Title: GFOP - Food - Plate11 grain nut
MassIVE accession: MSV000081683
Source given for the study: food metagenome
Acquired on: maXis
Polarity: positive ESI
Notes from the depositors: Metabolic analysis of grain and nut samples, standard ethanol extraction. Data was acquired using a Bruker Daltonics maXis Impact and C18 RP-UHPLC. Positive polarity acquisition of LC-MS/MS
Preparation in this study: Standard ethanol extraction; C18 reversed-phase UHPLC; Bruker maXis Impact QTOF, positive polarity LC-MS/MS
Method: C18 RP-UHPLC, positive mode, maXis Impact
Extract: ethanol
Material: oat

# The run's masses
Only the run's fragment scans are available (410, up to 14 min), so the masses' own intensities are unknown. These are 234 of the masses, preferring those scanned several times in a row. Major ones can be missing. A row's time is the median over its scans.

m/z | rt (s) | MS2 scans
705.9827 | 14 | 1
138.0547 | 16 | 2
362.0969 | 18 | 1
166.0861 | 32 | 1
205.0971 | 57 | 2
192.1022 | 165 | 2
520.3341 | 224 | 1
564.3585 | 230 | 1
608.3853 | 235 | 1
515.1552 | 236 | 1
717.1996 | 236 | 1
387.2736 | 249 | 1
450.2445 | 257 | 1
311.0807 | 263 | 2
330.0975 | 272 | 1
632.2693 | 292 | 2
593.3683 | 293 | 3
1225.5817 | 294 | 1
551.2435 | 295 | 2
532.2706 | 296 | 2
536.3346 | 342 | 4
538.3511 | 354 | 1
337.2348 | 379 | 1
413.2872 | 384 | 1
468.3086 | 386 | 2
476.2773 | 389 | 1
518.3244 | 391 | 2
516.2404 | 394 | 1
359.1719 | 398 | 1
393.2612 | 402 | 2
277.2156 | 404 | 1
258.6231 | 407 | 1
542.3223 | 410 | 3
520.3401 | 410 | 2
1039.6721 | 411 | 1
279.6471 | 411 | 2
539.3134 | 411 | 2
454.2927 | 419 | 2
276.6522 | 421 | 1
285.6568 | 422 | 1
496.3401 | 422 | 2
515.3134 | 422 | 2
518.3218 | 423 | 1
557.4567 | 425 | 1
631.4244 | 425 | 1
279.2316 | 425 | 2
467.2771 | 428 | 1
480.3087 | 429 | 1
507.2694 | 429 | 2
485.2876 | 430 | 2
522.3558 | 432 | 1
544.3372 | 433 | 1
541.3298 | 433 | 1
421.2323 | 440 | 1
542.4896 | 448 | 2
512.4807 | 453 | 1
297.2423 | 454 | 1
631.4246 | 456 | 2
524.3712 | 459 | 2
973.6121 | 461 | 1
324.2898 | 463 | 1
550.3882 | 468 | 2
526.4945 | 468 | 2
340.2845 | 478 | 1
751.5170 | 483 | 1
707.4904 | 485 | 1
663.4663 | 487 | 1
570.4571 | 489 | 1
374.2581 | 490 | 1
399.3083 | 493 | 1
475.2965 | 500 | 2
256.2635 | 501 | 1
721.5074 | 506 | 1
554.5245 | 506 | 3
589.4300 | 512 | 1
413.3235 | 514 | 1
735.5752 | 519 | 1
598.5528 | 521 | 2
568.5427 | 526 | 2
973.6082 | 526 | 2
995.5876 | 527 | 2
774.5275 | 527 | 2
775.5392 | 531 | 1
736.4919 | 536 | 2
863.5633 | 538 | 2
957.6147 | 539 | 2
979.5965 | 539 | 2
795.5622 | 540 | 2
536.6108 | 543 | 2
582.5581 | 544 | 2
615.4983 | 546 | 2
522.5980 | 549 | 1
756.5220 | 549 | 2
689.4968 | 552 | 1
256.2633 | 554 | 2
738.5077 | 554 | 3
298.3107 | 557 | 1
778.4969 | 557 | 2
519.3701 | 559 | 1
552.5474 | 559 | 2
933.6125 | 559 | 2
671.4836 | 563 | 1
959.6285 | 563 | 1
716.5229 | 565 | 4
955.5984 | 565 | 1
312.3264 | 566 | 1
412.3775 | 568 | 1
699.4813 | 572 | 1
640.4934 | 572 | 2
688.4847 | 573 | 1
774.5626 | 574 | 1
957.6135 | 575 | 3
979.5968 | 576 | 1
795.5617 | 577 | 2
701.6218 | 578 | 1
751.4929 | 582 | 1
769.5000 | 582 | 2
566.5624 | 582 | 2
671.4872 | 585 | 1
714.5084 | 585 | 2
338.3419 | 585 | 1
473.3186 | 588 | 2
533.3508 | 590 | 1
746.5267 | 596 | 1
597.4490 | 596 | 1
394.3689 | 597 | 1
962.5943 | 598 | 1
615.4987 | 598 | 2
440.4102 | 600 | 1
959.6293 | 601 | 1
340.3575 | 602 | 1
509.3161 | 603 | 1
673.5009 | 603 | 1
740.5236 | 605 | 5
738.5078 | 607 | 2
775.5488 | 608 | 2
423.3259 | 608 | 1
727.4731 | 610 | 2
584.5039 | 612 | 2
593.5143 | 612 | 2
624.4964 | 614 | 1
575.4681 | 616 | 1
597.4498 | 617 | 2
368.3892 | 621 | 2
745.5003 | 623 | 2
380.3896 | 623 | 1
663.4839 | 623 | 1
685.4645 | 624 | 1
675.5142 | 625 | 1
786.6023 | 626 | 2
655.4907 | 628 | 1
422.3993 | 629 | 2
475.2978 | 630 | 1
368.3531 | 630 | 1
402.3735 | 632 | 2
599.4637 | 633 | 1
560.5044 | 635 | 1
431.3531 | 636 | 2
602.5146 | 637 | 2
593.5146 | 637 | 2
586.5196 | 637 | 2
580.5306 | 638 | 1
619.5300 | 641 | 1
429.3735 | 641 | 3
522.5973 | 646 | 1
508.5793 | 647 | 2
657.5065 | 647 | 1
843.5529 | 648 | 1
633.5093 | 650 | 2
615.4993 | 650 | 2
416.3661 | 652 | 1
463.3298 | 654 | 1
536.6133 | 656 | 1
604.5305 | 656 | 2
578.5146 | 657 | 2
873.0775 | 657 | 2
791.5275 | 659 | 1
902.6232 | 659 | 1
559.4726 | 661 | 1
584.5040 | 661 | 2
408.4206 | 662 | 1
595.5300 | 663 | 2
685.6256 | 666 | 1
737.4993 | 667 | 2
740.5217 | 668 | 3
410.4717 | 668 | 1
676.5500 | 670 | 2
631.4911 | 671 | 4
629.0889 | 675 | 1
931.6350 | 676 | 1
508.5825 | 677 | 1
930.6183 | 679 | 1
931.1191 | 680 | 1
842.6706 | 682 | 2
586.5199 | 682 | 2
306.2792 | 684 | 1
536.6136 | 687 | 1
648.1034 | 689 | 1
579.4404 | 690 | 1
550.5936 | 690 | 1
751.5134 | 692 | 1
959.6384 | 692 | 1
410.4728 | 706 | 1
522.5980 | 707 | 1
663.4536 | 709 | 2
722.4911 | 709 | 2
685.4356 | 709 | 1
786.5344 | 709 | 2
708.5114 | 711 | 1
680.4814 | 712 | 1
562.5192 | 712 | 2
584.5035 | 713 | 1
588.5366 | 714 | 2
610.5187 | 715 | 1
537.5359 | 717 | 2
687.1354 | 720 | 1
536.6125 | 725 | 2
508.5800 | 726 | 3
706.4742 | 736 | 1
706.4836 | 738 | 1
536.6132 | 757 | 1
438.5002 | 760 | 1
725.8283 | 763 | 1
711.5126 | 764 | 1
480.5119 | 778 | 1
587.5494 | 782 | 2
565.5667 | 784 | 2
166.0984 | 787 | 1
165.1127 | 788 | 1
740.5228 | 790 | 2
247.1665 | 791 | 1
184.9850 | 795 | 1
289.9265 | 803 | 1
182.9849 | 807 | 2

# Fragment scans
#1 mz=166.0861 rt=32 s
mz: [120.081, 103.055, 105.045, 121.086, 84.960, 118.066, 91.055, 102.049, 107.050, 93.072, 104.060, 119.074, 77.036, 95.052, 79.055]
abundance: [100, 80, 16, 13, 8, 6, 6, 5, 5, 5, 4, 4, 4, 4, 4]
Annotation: [M+H]+, C9H11NO2, NC(Cc1ccccc1)C(=O)O, Phenylalanine [level 2].
Peaks: 79.055 C6H7+ (*c1ccccc1); 91.055 C7H7+ benzyl/tropylium; 103.055 C8H7+ (loss of CH5NO2); 118.066 C8H8N+ (loss of CH4O2); 120.081 C8H10N+ phenylalanine immonium

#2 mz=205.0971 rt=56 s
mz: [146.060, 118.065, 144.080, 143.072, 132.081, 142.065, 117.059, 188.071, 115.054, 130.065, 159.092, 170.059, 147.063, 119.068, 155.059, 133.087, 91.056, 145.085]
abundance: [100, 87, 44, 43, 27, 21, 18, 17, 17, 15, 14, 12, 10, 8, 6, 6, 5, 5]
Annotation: C11H12N2O2, seen as [M+H]+. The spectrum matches Tryptophan, NC(Cc1c[nH]c2ccccc12)C(=O)O (MSI level 2).
Peaks: 115.054 C9H7+ (loss of C2H6N2O2); 118.065 C8H8N+ (*c1c[nH]c2ccccc12); 130.065 C9H8N+ indolylmethyl (quinolinium); 132.081 C9H10N+ (*Cc1c[nH]c2ccccc12); 142.065 C10H8N+ (loss of CH5NO2); 146.060 C9H8NO+ (loss of C2H5NO); 159.092 C10H11N2+ tryptophan immonium; 188.071 C11H10NO2+ (loss of NH3)

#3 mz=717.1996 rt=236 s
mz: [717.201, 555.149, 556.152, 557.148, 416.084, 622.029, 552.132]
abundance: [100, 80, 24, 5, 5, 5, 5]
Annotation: Tentatively helonioside A, COc1cc(C=CC(=O)OCC2OC(CO)(OC3OC(CO)C(O)C(O)C3O)C(OC(=O)C=Cc3ccc(O)c(OC)c3)C2O)ccc1O or a related isomer (C32H38O17, [M+Na]+).
Peaks: 555.149 C26H28NaO12+; 557.148 C22H30NaO15+; 717.201 C32H38NaO17+ (precursor)

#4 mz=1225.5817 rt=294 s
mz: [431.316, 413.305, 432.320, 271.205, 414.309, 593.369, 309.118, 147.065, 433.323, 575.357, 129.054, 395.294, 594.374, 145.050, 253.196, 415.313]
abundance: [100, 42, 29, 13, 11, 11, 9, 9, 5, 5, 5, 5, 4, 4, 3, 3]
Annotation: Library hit: CC1OC(OC2C(CO)OC(OC3CCC4(C)C(=CCC5C4CCC4(C)C5CC5OC6(CCC(C)(COC7OC(CO)C(O)C(O)C7O)O6)C(C)C54)C3)C(OC3OC(CO)C(O)C(OC4OC(CO)C(O)C(O)C4O)C3O)C2O)C(O)C(O)C1O; C57H92O28; [M+H]+. A positional isomer or stereoisomer could give the same spectrum. Compound class: Steroids and steroid derivatives.
Peaks: 129.054 C6H9O3+; 145.050 C6H9O4+; 147.065 C6H11O4+; 253.196 C19H25+; 309.118 C12H21O9+; 395.294 C27H39O2+; 413.305 C27H41O3+; 431.316 C27H43O4+

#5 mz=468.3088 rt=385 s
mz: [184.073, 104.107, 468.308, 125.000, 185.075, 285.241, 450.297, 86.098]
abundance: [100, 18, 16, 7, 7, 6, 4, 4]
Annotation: Fragments are those of a lysophosphatidylcholine. Mass fits LPC 14:0, C22H46NO7P, as [M+H]+.
Peaks: 104.107 C5H14NO+; 125.000 C2H6O4P+; 184.073 C5H15NO4P+; 450.297 C22H45NO6P+ (loss of H2O); 468.308 C22H47NO7P+ (precursor)

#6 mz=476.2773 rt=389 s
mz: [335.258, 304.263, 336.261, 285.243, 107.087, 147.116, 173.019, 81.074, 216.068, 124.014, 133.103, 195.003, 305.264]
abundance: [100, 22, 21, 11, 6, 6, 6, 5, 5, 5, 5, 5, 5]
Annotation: Fragments are those of a lysophosphatidylethanolamine. Mass fits LPE 18:3, C23H42NO7P, as [M+H]+. The chain is known only by its carbons and double bonds.
Peaks: 285.243 C17H33O3+; 335.258 C21H35O3+

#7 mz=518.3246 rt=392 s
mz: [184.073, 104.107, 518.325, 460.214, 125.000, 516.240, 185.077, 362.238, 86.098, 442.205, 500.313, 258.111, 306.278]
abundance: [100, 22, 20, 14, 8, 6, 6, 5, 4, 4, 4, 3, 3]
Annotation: LPC 18:3, C26H48NO7P, [M+H]+; lysophosphatidylcholine by its class-specific fragments. Double-bond position and branching are not determined.
Peaks: 104.107 C5H14NO+; 125.000 C2H6O4P+; 184.073 C5H15NO4P+; 518.325 C26H49NO7P+ (precursor)

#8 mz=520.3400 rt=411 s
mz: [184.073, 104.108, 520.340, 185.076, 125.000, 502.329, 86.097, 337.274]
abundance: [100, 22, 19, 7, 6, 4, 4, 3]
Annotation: Fragments are those of a lysophosphatidylcholine. Mass fits LPC 18:2, C26H50NO7P, as [M+H]+.
Peaks: 104.108 C5H14NO+; 125.000 C2H6O4P+; 184.073 C5H15NO4P+; 502.329 C26H49NO6P+ (loss of H2O); 520.340 C26H51NO7P+ (precursor)

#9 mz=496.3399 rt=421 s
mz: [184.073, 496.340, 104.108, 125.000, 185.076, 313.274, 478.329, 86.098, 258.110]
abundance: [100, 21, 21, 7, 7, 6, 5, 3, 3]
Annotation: [M+H]+ of LPC 16:0, C24H50NO7P (rule-based lipid annotation).
Peaks: 104.108 C5H14NO+; 125.000 C2H6O4P+; 184.073 C5H15NO4P+; 313.274 C19H37O3+; 478.329 C24H49NO6P+ (loss of H2O); 496.340 C24H51NO7P+ (precursor)

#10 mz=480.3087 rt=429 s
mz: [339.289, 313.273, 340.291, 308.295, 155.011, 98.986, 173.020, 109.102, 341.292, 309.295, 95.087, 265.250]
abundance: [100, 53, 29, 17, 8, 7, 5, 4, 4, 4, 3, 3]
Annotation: Lipid: LPE 18:1 (C23H46NO7P, [M+H]+).
Peaks: 155.011 C3H8O5P+; 308.295 C20H38NO+; 339.289 C21H39O3+

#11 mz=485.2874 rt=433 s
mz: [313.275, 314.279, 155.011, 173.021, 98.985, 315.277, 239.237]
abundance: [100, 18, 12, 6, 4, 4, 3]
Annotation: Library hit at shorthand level: LPG 16:0 | C22H45O9P | [M+H]+.
Peaks: 155.011 C3H8O5P+; 173.021 C3H10O6P+; 239.237 C16H31O+; 313.275 C19H37O3+

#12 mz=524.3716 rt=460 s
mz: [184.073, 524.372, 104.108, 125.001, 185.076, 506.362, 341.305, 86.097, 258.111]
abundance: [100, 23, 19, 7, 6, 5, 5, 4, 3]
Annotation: lysophosphatidylcholine; LPC 18:0; C26H54NO7P; [M+H]+.
Peaks: 86.097 C5H12N+; 104.108 C5H14NO+; 125.001 C2H6O4P+; 184.073 C5H15NO4P+; 341.305 C21H41O3+; 506.362 C26H53NO6P+ (loss of H2O); 524.372 C26H55NO7P+ (precursor)

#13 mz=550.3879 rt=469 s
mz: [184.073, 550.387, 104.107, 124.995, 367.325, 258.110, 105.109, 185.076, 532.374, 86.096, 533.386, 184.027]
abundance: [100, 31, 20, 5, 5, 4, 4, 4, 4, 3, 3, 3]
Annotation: Lipid: LPC 20:1 (C28H56NO7P, [M+H]+).
Peaks: 104.107 C5H14NO+; 184.073 C5H15NO4P+; 550.387 C28H57NO7P+ (precursor)

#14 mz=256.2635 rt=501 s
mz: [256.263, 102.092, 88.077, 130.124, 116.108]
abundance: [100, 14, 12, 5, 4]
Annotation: Tentatively amylamine-C11:0, CCCCCCCCCCC(=O)NCCCCC or a related isomer (C16H33NO, [M+H]+). Likely class: Fatty Acyls. A better scan would help confirm this.
Peaks: 102.092 C5H12NO+; 116.108 C6H14NO+; 130.124 C7H16NO+; 256.263 C16H34NO+ (precursor)

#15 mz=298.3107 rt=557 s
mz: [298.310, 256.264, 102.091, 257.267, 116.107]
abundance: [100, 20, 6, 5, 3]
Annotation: Tentatively N-ethylheptadecanamide, CCCCCCCCCCCCCCCCC(=O)NCC or a related isomer (C19H39NO, [M+H]+).
Peaks: 102.091 C5H12NO+; 116.107 C6H14NO+; 256.264 C16H34NO+ (loss of C3H6); 298.310 C19H40NO+ (precursor)

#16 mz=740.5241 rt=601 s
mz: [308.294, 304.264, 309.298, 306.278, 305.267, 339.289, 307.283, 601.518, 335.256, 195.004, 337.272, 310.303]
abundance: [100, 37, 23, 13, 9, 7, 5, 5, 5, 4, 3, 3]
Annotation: Tentatively CCC=CCC=CCC=CCCCCCCCC(=O)OCC(O)COP(=O)(O)OCCNC(=O)CCCCCCCC=CCCCCCCCC or a related isomer (C41H74NO8P, [M+H]+). Likely class: Glycerophospholipids.
Peaks: 304.264 C20H34NO+; 308.294 C20H38NO+
Ranked candidates for C41H74NO8P [M+H]+: CCC=CCC=CCC=CCCCCCCCC(=O)OCC(O)COP(=O)(O)OCCNC(=O)CCCCCCCC=CCCCCCCCC, p=0.40; not listed, p=0.60

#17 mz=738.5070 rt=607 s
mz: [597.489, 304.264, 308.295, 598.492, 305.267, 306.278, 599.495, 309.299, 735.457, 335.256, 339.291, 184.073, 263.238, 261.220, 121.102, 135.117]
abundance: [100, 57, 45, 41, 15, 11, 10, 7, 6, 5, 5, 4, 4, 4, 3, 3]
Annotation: PE 36:5, C41H72NO8P, [M+H]+; phosphatidylethanolamine by its class-specific fragments.
Peaks: 304.264 C20H34NO+; 308.295 C20H38NO+; 339.291 C21H39O3+; 597.489 C39H65O4+

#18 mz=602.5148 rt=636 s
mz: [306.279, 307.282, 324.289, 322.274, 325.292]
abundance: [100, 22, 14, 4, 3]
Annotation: Tentatively the lipid Cer 36:2;O3 (C36H69NO4, [M+Na]+). Another ion of the same compound would help confirm this.
Peaks: 306.279 C20H36NO+; 322.274 C20H36NO2+

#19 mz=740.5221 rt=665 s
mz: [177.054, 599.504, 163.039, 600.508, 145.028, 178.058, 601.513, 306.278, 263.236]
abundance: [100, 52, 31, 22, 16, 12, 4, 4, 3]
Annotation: PE 36:4, C41H74NO8P, [M+H]+; phosphatidylethanolamine by its class-specific fragments. Sum composition; the individual chains are not resolved.
Peaks: 145.028 C9H5O2+; 163.039 C9H7O3+; 177.054 C10H9O3+; 599.504 C39H67O4+

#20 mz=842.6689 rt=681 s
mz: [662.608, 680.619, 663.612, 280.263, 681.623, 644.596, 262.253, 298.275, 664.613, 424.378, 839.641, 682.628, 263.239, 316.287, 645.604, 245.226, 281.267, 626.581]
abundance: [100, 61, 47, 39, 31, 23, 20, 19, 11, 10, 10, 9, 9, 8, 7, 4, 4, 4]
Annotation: Tentatively the lipid HexCer 42:2;O4 (C48H91NO10, [M+H]+).
Peaks: 245.226 C18H29+; 262.253 C18H32N+; 298.275 C18H36NO2+; 424.378 C26H50NO3+; 645.604 C39H81O6+; 662.608 C42H80NO4+; 680.619 C42H82NO5+

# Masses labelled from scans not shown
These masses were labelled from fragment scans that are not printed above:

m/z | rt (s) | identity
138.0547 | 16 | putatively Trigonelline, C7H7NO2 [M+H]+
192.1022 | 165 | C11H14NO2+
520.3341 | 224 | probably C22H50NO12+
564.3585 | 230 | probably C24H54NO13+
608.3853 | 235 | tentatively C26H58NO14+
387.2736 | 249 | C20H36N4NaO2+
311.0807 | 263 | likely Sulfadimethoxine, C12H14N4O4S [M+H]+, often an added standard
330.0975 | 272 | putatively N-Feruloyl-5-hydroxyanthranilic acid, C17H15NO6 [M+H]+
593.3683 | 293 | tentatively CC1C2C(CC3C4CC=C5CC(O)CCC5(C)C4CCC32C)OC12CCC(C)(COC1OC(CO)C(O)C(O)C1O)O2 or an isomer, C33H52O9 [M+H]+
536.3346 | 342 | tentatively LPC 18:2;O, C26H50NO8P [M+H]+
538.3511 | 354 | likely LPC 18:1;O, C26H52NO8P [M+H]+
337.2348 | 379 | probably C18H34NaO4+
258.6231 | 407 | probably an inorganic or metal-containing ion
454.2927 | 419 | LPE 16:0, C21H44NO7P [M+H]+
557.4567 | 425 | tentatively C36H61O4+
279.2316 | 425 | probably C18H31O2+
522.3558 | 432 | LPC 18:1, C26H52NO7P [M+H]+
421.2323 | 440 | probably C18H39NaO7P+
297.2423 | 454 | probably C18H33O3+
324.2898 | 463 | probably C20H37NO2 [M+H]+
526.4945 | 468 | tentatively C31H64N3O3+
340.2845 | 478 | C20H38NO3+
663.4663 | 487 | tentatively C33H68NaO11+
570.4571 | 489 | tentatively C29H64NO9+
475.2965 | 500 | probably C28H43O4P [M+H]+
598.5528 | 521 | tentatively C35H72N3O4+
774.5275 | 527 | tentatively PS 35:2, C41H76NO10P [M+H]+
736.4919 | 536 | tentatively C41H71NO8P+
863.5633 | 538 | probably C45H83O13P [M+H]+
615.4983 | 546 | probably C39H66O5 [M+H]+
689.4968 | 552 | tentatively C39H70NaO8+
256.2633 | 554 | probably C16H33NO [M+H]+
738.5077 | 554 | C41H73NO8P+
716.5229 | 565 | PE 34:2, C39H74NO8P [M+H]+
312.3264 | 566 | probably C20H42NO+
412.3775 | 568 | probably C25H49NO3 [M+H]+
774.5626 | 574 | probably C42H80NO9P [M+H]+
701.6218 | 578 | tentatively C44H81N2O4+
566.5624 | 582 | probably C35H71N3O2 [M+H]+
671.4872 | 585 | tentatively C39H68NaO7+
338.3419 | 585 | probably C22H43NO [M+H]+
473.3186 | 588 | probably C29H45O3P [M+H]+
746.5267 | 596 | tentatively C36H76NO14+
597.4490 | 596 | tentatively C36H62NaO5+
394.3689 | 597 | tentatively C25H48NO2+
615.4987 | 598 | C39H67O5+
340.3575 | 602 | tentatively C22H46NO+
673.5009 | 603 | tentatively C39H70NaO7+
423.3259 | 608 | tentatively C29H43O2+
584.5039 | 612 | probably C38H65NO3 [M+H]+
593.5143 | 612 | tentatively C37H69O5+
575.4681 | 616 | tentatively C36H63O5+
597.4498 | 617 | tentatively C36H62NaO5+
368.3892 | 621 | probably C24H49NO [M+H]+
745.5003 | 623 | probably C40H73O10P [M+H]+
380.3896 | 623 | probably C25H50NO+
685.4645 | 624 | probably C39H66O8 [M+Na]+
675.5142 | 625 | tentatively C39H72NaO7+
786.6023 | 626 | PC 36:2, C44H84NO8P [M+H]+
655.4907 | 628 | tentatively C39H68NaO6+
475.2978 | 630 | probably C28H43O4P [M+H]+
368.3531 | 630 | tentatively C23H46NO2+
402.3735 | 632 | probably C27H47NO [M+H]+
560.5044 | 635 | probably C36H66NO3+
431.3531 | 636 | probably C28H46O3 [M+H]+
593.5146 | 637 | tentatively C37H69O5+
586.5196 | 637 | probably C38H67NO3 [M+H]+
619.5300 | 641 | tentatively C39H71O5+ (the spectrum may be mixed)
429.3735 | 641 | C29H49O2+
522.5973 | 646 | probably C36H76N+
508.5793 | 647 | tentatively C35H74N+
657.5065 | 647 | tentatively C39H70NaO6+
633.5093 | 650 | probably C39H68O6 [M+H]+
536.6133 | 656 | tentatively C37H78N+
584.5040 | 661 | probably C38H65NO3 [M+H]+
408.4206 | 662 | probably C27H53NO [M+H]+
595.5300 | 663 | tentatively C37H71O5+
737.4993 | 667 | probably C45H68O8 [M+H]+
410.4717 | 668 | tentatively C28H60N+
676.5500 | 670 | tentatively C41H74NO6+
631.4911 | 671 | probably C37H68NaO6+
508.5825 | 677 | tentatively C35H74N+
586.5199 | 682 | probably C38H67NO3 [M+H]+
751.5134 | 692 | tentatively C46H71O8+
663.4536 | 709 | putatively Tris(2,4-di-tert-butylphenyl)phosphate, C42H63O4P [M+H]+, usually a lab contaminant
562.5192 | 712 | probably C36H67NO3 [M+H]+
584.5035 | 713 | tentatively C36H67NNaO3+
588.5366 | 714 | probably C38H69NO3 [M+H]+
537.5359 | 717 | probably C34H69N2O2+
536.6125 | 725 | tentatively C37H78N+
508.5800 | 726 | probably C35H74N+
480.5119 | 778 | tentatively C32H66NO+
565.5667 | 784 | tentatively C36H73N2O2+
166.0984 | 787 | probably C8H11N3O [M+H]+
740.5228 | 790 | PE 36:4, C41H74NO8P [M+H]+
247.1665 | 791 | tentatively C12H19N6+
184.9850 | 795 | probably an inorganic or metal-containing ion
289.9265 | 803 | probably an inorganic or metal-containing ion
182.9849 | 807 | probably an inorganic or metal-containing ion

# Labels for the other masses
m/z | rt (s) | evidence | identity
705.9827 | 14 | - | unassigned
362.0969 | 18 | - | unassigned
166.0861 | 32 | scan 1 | putatively Phenylalanine, C9H11NO2 [M+H]+
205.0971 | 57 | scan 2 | putatively Tryptophan, C11H12N2O2 [M+H]+
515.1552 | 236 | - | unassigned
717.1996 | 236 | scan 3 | tentatively helonioside A or an isomer, C32H38O17 [M+Na]+
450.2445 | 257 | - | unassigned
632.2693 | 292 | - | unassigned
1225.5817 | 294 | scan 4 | putatively CC1OC(OC2C(CO)OC(OC3CCC4(C)C(=CCC5C4CCC4(C)C5CC5OC6(CCC(C)(COC7OC(CO)C(O)C(O)C7O)O6)C(C)C54)C3)C(OC3OC(CO)C(O)C(OC4OC(CO)C(O)C(O)C4O)C3O)C2O)C(O)C(O)C1O or an isomer, C57H92O28 [M+H]+
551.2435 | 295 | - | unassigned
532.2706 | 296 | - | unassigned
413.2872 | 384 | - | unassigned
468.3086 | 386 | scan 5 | LPC 14:0, C22H46NO7P [M+H]+
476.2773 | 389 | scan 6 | LPE 18:3, C23H42NO7P [M+H]+
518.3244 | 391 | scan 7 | LPC 18:3, C26H48NO7P [M+H]+
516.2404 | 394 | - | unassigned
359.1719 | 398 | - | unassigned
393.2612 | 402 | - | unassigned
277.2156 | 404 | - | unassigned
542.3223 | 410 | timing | probably [M+Na]+ of the molecule that gives 520.3401 (LPC 18:2)
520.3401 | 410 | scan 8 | LPC 18:2, C26H50NO7P [M+H]+
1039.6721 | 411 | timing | probably [2M+H]+ of the molecule that gives 520.3401 (LPC 18:2)
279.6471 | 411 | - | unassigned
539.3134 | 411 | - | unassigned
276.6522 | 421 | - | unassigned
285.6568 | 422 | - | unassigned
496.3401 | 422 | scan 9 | LPC 16:0, C24H50NO7P [M+H]+
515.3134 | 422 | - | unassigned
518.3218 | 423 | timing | probably [M+Na]+ of the molecule that gives 496.3401 (LPC 16:0)
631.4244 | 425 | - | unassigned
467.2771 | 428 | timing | probably [M+H-H2O]+ of the molecule that gives 485.2876 (putatively LPG 16:0)
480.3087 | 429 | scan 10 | LPE 18:1, C23H46NO7P [M+H]+
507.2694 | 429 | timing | probably [M+Na]+ of the molecule that gives 485.2876 (putatively LPG 16:0)
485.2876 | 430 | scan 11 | putatively LPG 16:0, C22H45O9P [M+H]+
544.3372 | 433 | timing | probably [M+Na]+ of the molecule that gives 522.3558 (LPC 18:1)
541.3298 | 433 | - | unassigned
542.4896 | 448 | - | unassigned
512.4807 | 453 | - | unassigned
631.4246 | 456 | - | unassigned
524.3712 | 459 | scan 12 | LPC 18:0, C26H54NO7P [M+H]+
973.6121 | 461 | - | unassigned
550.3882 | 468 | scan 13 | LPC 20:1, C28H56NO7P [M+H]+
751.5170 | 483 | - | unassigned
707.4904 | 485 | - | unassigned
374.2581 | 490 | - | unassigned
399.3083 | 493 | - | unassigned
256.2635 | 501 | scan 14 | tentatively amylamine-C11:0 or an isomer, C16H33NO [M+H]+
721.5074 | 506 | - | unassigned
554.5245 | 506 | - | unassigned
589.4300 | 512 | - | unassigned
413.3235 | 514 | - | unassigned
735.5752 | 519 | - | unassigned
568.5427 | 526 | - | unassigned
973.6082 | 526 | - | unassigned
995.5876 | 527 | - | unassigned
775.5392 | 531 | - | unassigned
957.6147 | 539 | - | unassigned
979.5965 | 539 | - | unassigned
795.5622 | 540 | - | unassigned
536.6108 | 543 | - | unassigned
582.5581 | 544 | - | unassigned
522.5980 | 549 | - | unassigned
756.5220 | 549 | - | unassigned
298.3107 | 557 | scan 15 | tentatively N-ethylheptadecanamide or an isomer, C19H39NO [M+H]+, usually a lab contaminant
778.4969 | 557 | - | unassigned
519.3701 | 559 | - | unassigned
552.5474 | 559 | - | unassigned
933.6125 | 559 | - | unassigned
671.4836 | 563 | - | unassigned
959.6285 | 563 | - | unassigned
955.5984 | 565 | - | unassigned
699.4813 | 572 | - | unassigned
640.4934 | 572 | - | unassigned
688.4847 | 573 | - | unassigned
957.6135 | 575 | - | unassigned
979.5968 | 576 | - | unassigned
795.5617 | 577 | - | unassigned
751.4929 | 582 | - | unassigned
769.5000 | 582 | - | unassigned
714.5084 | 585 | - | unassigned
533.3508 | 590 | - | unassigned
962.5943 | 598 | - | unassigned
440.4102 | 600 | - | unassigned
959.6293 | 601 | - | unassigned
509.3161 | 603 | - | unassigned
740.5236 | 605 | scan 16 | tentatively CCC=CCC=CCC=CCCCCCCCC(=O)OCC(O)COP(=O)(O)OCCNC(=O)CCCCCCCC=CCCCCCCCC or an isomer, C41H74NO8P [M+H]+
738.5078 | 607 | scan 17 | PE 36:5, C41H72NO8P [M+H]+
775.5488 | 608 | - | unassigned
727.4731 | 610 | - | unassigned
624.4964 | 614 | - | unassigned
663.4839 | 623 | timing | probably [M+H]+ of the molecule that gives 685.4645 (C39H66O8)
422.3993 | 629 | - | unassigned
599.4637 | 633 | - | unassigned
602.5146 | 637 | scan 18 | tentatively Cer 36:2;O3, C36H69NO4 [M+Na]+
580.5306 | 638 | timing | probably [M+H]+ of the molecule that gives 602.5146 (tentatively Cer 36:2;O3)
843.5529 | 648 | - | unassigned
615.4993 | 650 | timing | probably [M+H-H2O]+ of the molecule that gives 633.5093 (C39H68O6)
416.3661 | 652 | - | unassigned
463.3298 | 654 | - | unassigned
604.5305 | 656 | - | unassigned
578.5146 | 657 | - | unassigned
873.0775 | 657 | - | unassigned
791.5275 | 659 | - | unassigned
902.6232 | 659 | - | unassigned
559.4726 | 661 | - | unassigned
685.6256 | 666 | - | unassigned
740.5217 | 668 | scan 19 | PE 36:4, C41H74NO8P [M+H]+
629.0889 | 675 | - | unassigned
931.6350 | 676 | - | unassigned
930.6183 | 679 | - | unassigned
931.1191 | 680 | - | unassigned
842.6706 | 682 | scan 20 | tentatively HexCer 42:2;O4, C48H91NO10 [M+H]+
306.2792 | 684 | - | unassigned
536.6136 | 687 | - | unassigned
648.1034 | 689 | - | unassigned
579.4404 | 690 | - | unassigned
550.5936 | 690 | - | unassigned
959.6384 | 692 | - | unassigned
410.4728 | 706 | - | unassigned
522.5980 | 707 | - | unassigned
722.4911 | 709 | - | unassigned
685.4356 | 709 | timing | probably [M+Na]+ of the molecule that gives 663.4536 (putatively Tris(2,4-di-tert-butylphenyl)phosphate), usually a lab contaminant
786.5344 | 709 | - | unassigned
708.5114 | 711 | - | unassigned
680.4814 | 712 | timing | probably [M+NH4]+ of the molecule that gives 663.4536 (putatively Tris(2,4-di-tert-butylphenyl)phosphate), usually a lab contaminant
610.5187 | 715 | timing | probably [M+Na]+ of the molecule that gives 588.5366 (C38H69NO3)
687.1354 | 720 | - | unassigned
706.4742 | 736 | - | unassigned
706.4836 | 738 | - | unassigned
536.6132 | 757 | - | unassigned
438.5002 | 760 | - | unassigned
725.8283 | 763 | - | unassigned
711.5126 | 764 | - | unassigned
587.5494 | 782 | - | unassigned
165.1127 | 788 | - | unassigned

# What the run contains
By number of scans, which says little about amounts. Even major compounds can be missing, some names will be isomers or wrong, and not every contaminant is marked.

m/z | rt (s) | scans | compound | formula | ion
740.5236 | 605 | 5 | tentatively CCC=CCC=CCC=CCCCCCCCC(=O)OCC(O)COP(=O)(O)OCCNC(=O)CCCCCCCC=CCCCCCCCC or an isomer | C41H74NO8P | [M+H]+
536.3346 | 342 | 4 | tentatively LPC 18:2;O | C26H50NO8P | [M+H]+
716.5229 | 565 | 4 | PE 34:2 | C39H74NO8P | [M+H]+
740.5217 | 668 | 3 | PE 36:4 | C41H74NO8P | [M+H]+
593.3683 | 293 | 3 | tentatively CC1C2C(CC3C4CC=C5CC(O)CCC5(C)C4CCC32C)OC12CCC(C)(COC1OC(CO)C(O)C(O)C1O)O2 or an isomer | C33H52O9 | [M+H]+
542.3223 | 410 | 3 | LPC 18:2 | C26H50NO7P | probably [M+Na]+
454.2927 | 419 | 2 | LPE 16:0 | C21H44NO7P | [M+H]+
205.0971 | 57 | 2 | putatively Tryptophan | C11H12N2O2 | [M+H]+
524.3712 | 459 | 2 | LPC 18:0 | C26H54NO7P | [M+H]+
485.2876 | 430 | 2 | putatively LPG 16:0 | C22H45O9P | [M+H]+
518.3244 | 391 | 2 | LPC 18:3 | C26H48NO7P | [M+H]+
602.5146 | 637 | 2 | tentatively Cer 36:2;O3 | C36H69NO4 | [M+Na]+
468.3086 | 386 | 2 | LPC 14:0 | C22H46NO7P | [M+H]+
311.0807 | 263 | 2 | likely Sulfadimethoxine, often an added standard | C12H14N4O4S | [M+H]+
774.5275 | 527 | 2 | tentatively PS 35:2 | C41H76NO10P | [M+H]+
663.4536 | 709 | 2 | putatively Tris(2,4-di-tert-butylphenyl)phosphate, usually a lab contaminant | C42H63O4P | [M+H]+
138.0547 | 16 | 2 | putatively Trigonelline | C7H7NO2 | [M+H]+
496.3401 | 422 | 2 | LPC 16:0 | C24H50NO7P | [M+H]+
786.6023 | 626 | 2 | PC 36:2 | C44H84NO8P | [M+H]+
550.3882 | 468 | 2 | LPC 20:1 | C28H56NO7P | [M+H]+
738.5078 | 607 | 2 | PE 36:5 | C41H72NO8P | [M+H]+
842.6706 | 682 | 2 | tentatively HexCer 42:2;O4 | C48H91NO10 | [M+H]+
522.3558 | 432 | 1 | LPC 18:1 | C26H52NO7P | [M+H]+
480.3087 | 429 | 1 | LPE 18:1 | C23H46NO7P | [M+H]+
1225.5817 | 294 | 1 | putatively CC1OC(OC2C(CO)OC(OC3CCC4(C)C(=CCC5C4CCC4(C)C5CC5OC6(CCC(C)(COC7OC(CO)C(O)C(O)C7O)O6)C(C)C54)C3)C(OC3OC(CO)C(O)C(OC4OC(CO)C(O)C(O)C4O)C3O)C2O)C(O)C(O)C1O or an isomer | C57H92O28 | [M+H]+
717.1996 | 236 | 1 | tentatively helonioside A or an isomer | C32H38O17 | [M+Na]+
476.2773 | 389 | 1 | LPE 18:3 | C23H42NO7P | [M+H]+
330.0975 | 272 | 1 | putatively N-Feruloyl-5-hydroxyanthranilic acid | C17H15NO6 | [M+H]+
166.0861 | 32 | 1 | putatively Phenylalanine | C9H11NO2 | [M+H]+
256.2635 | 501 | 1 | tentatively amylamine-C11:0 or an isomer | C16H33NO | [M+H]+
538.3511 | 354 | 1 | likely LPC 18:1;O | C26H52NO8P | [M+H]+
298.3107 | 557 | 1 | tentatively N-ethylheptadecanamide or an isomer, usually a lab contaminant | C19H39NO | [M+H]+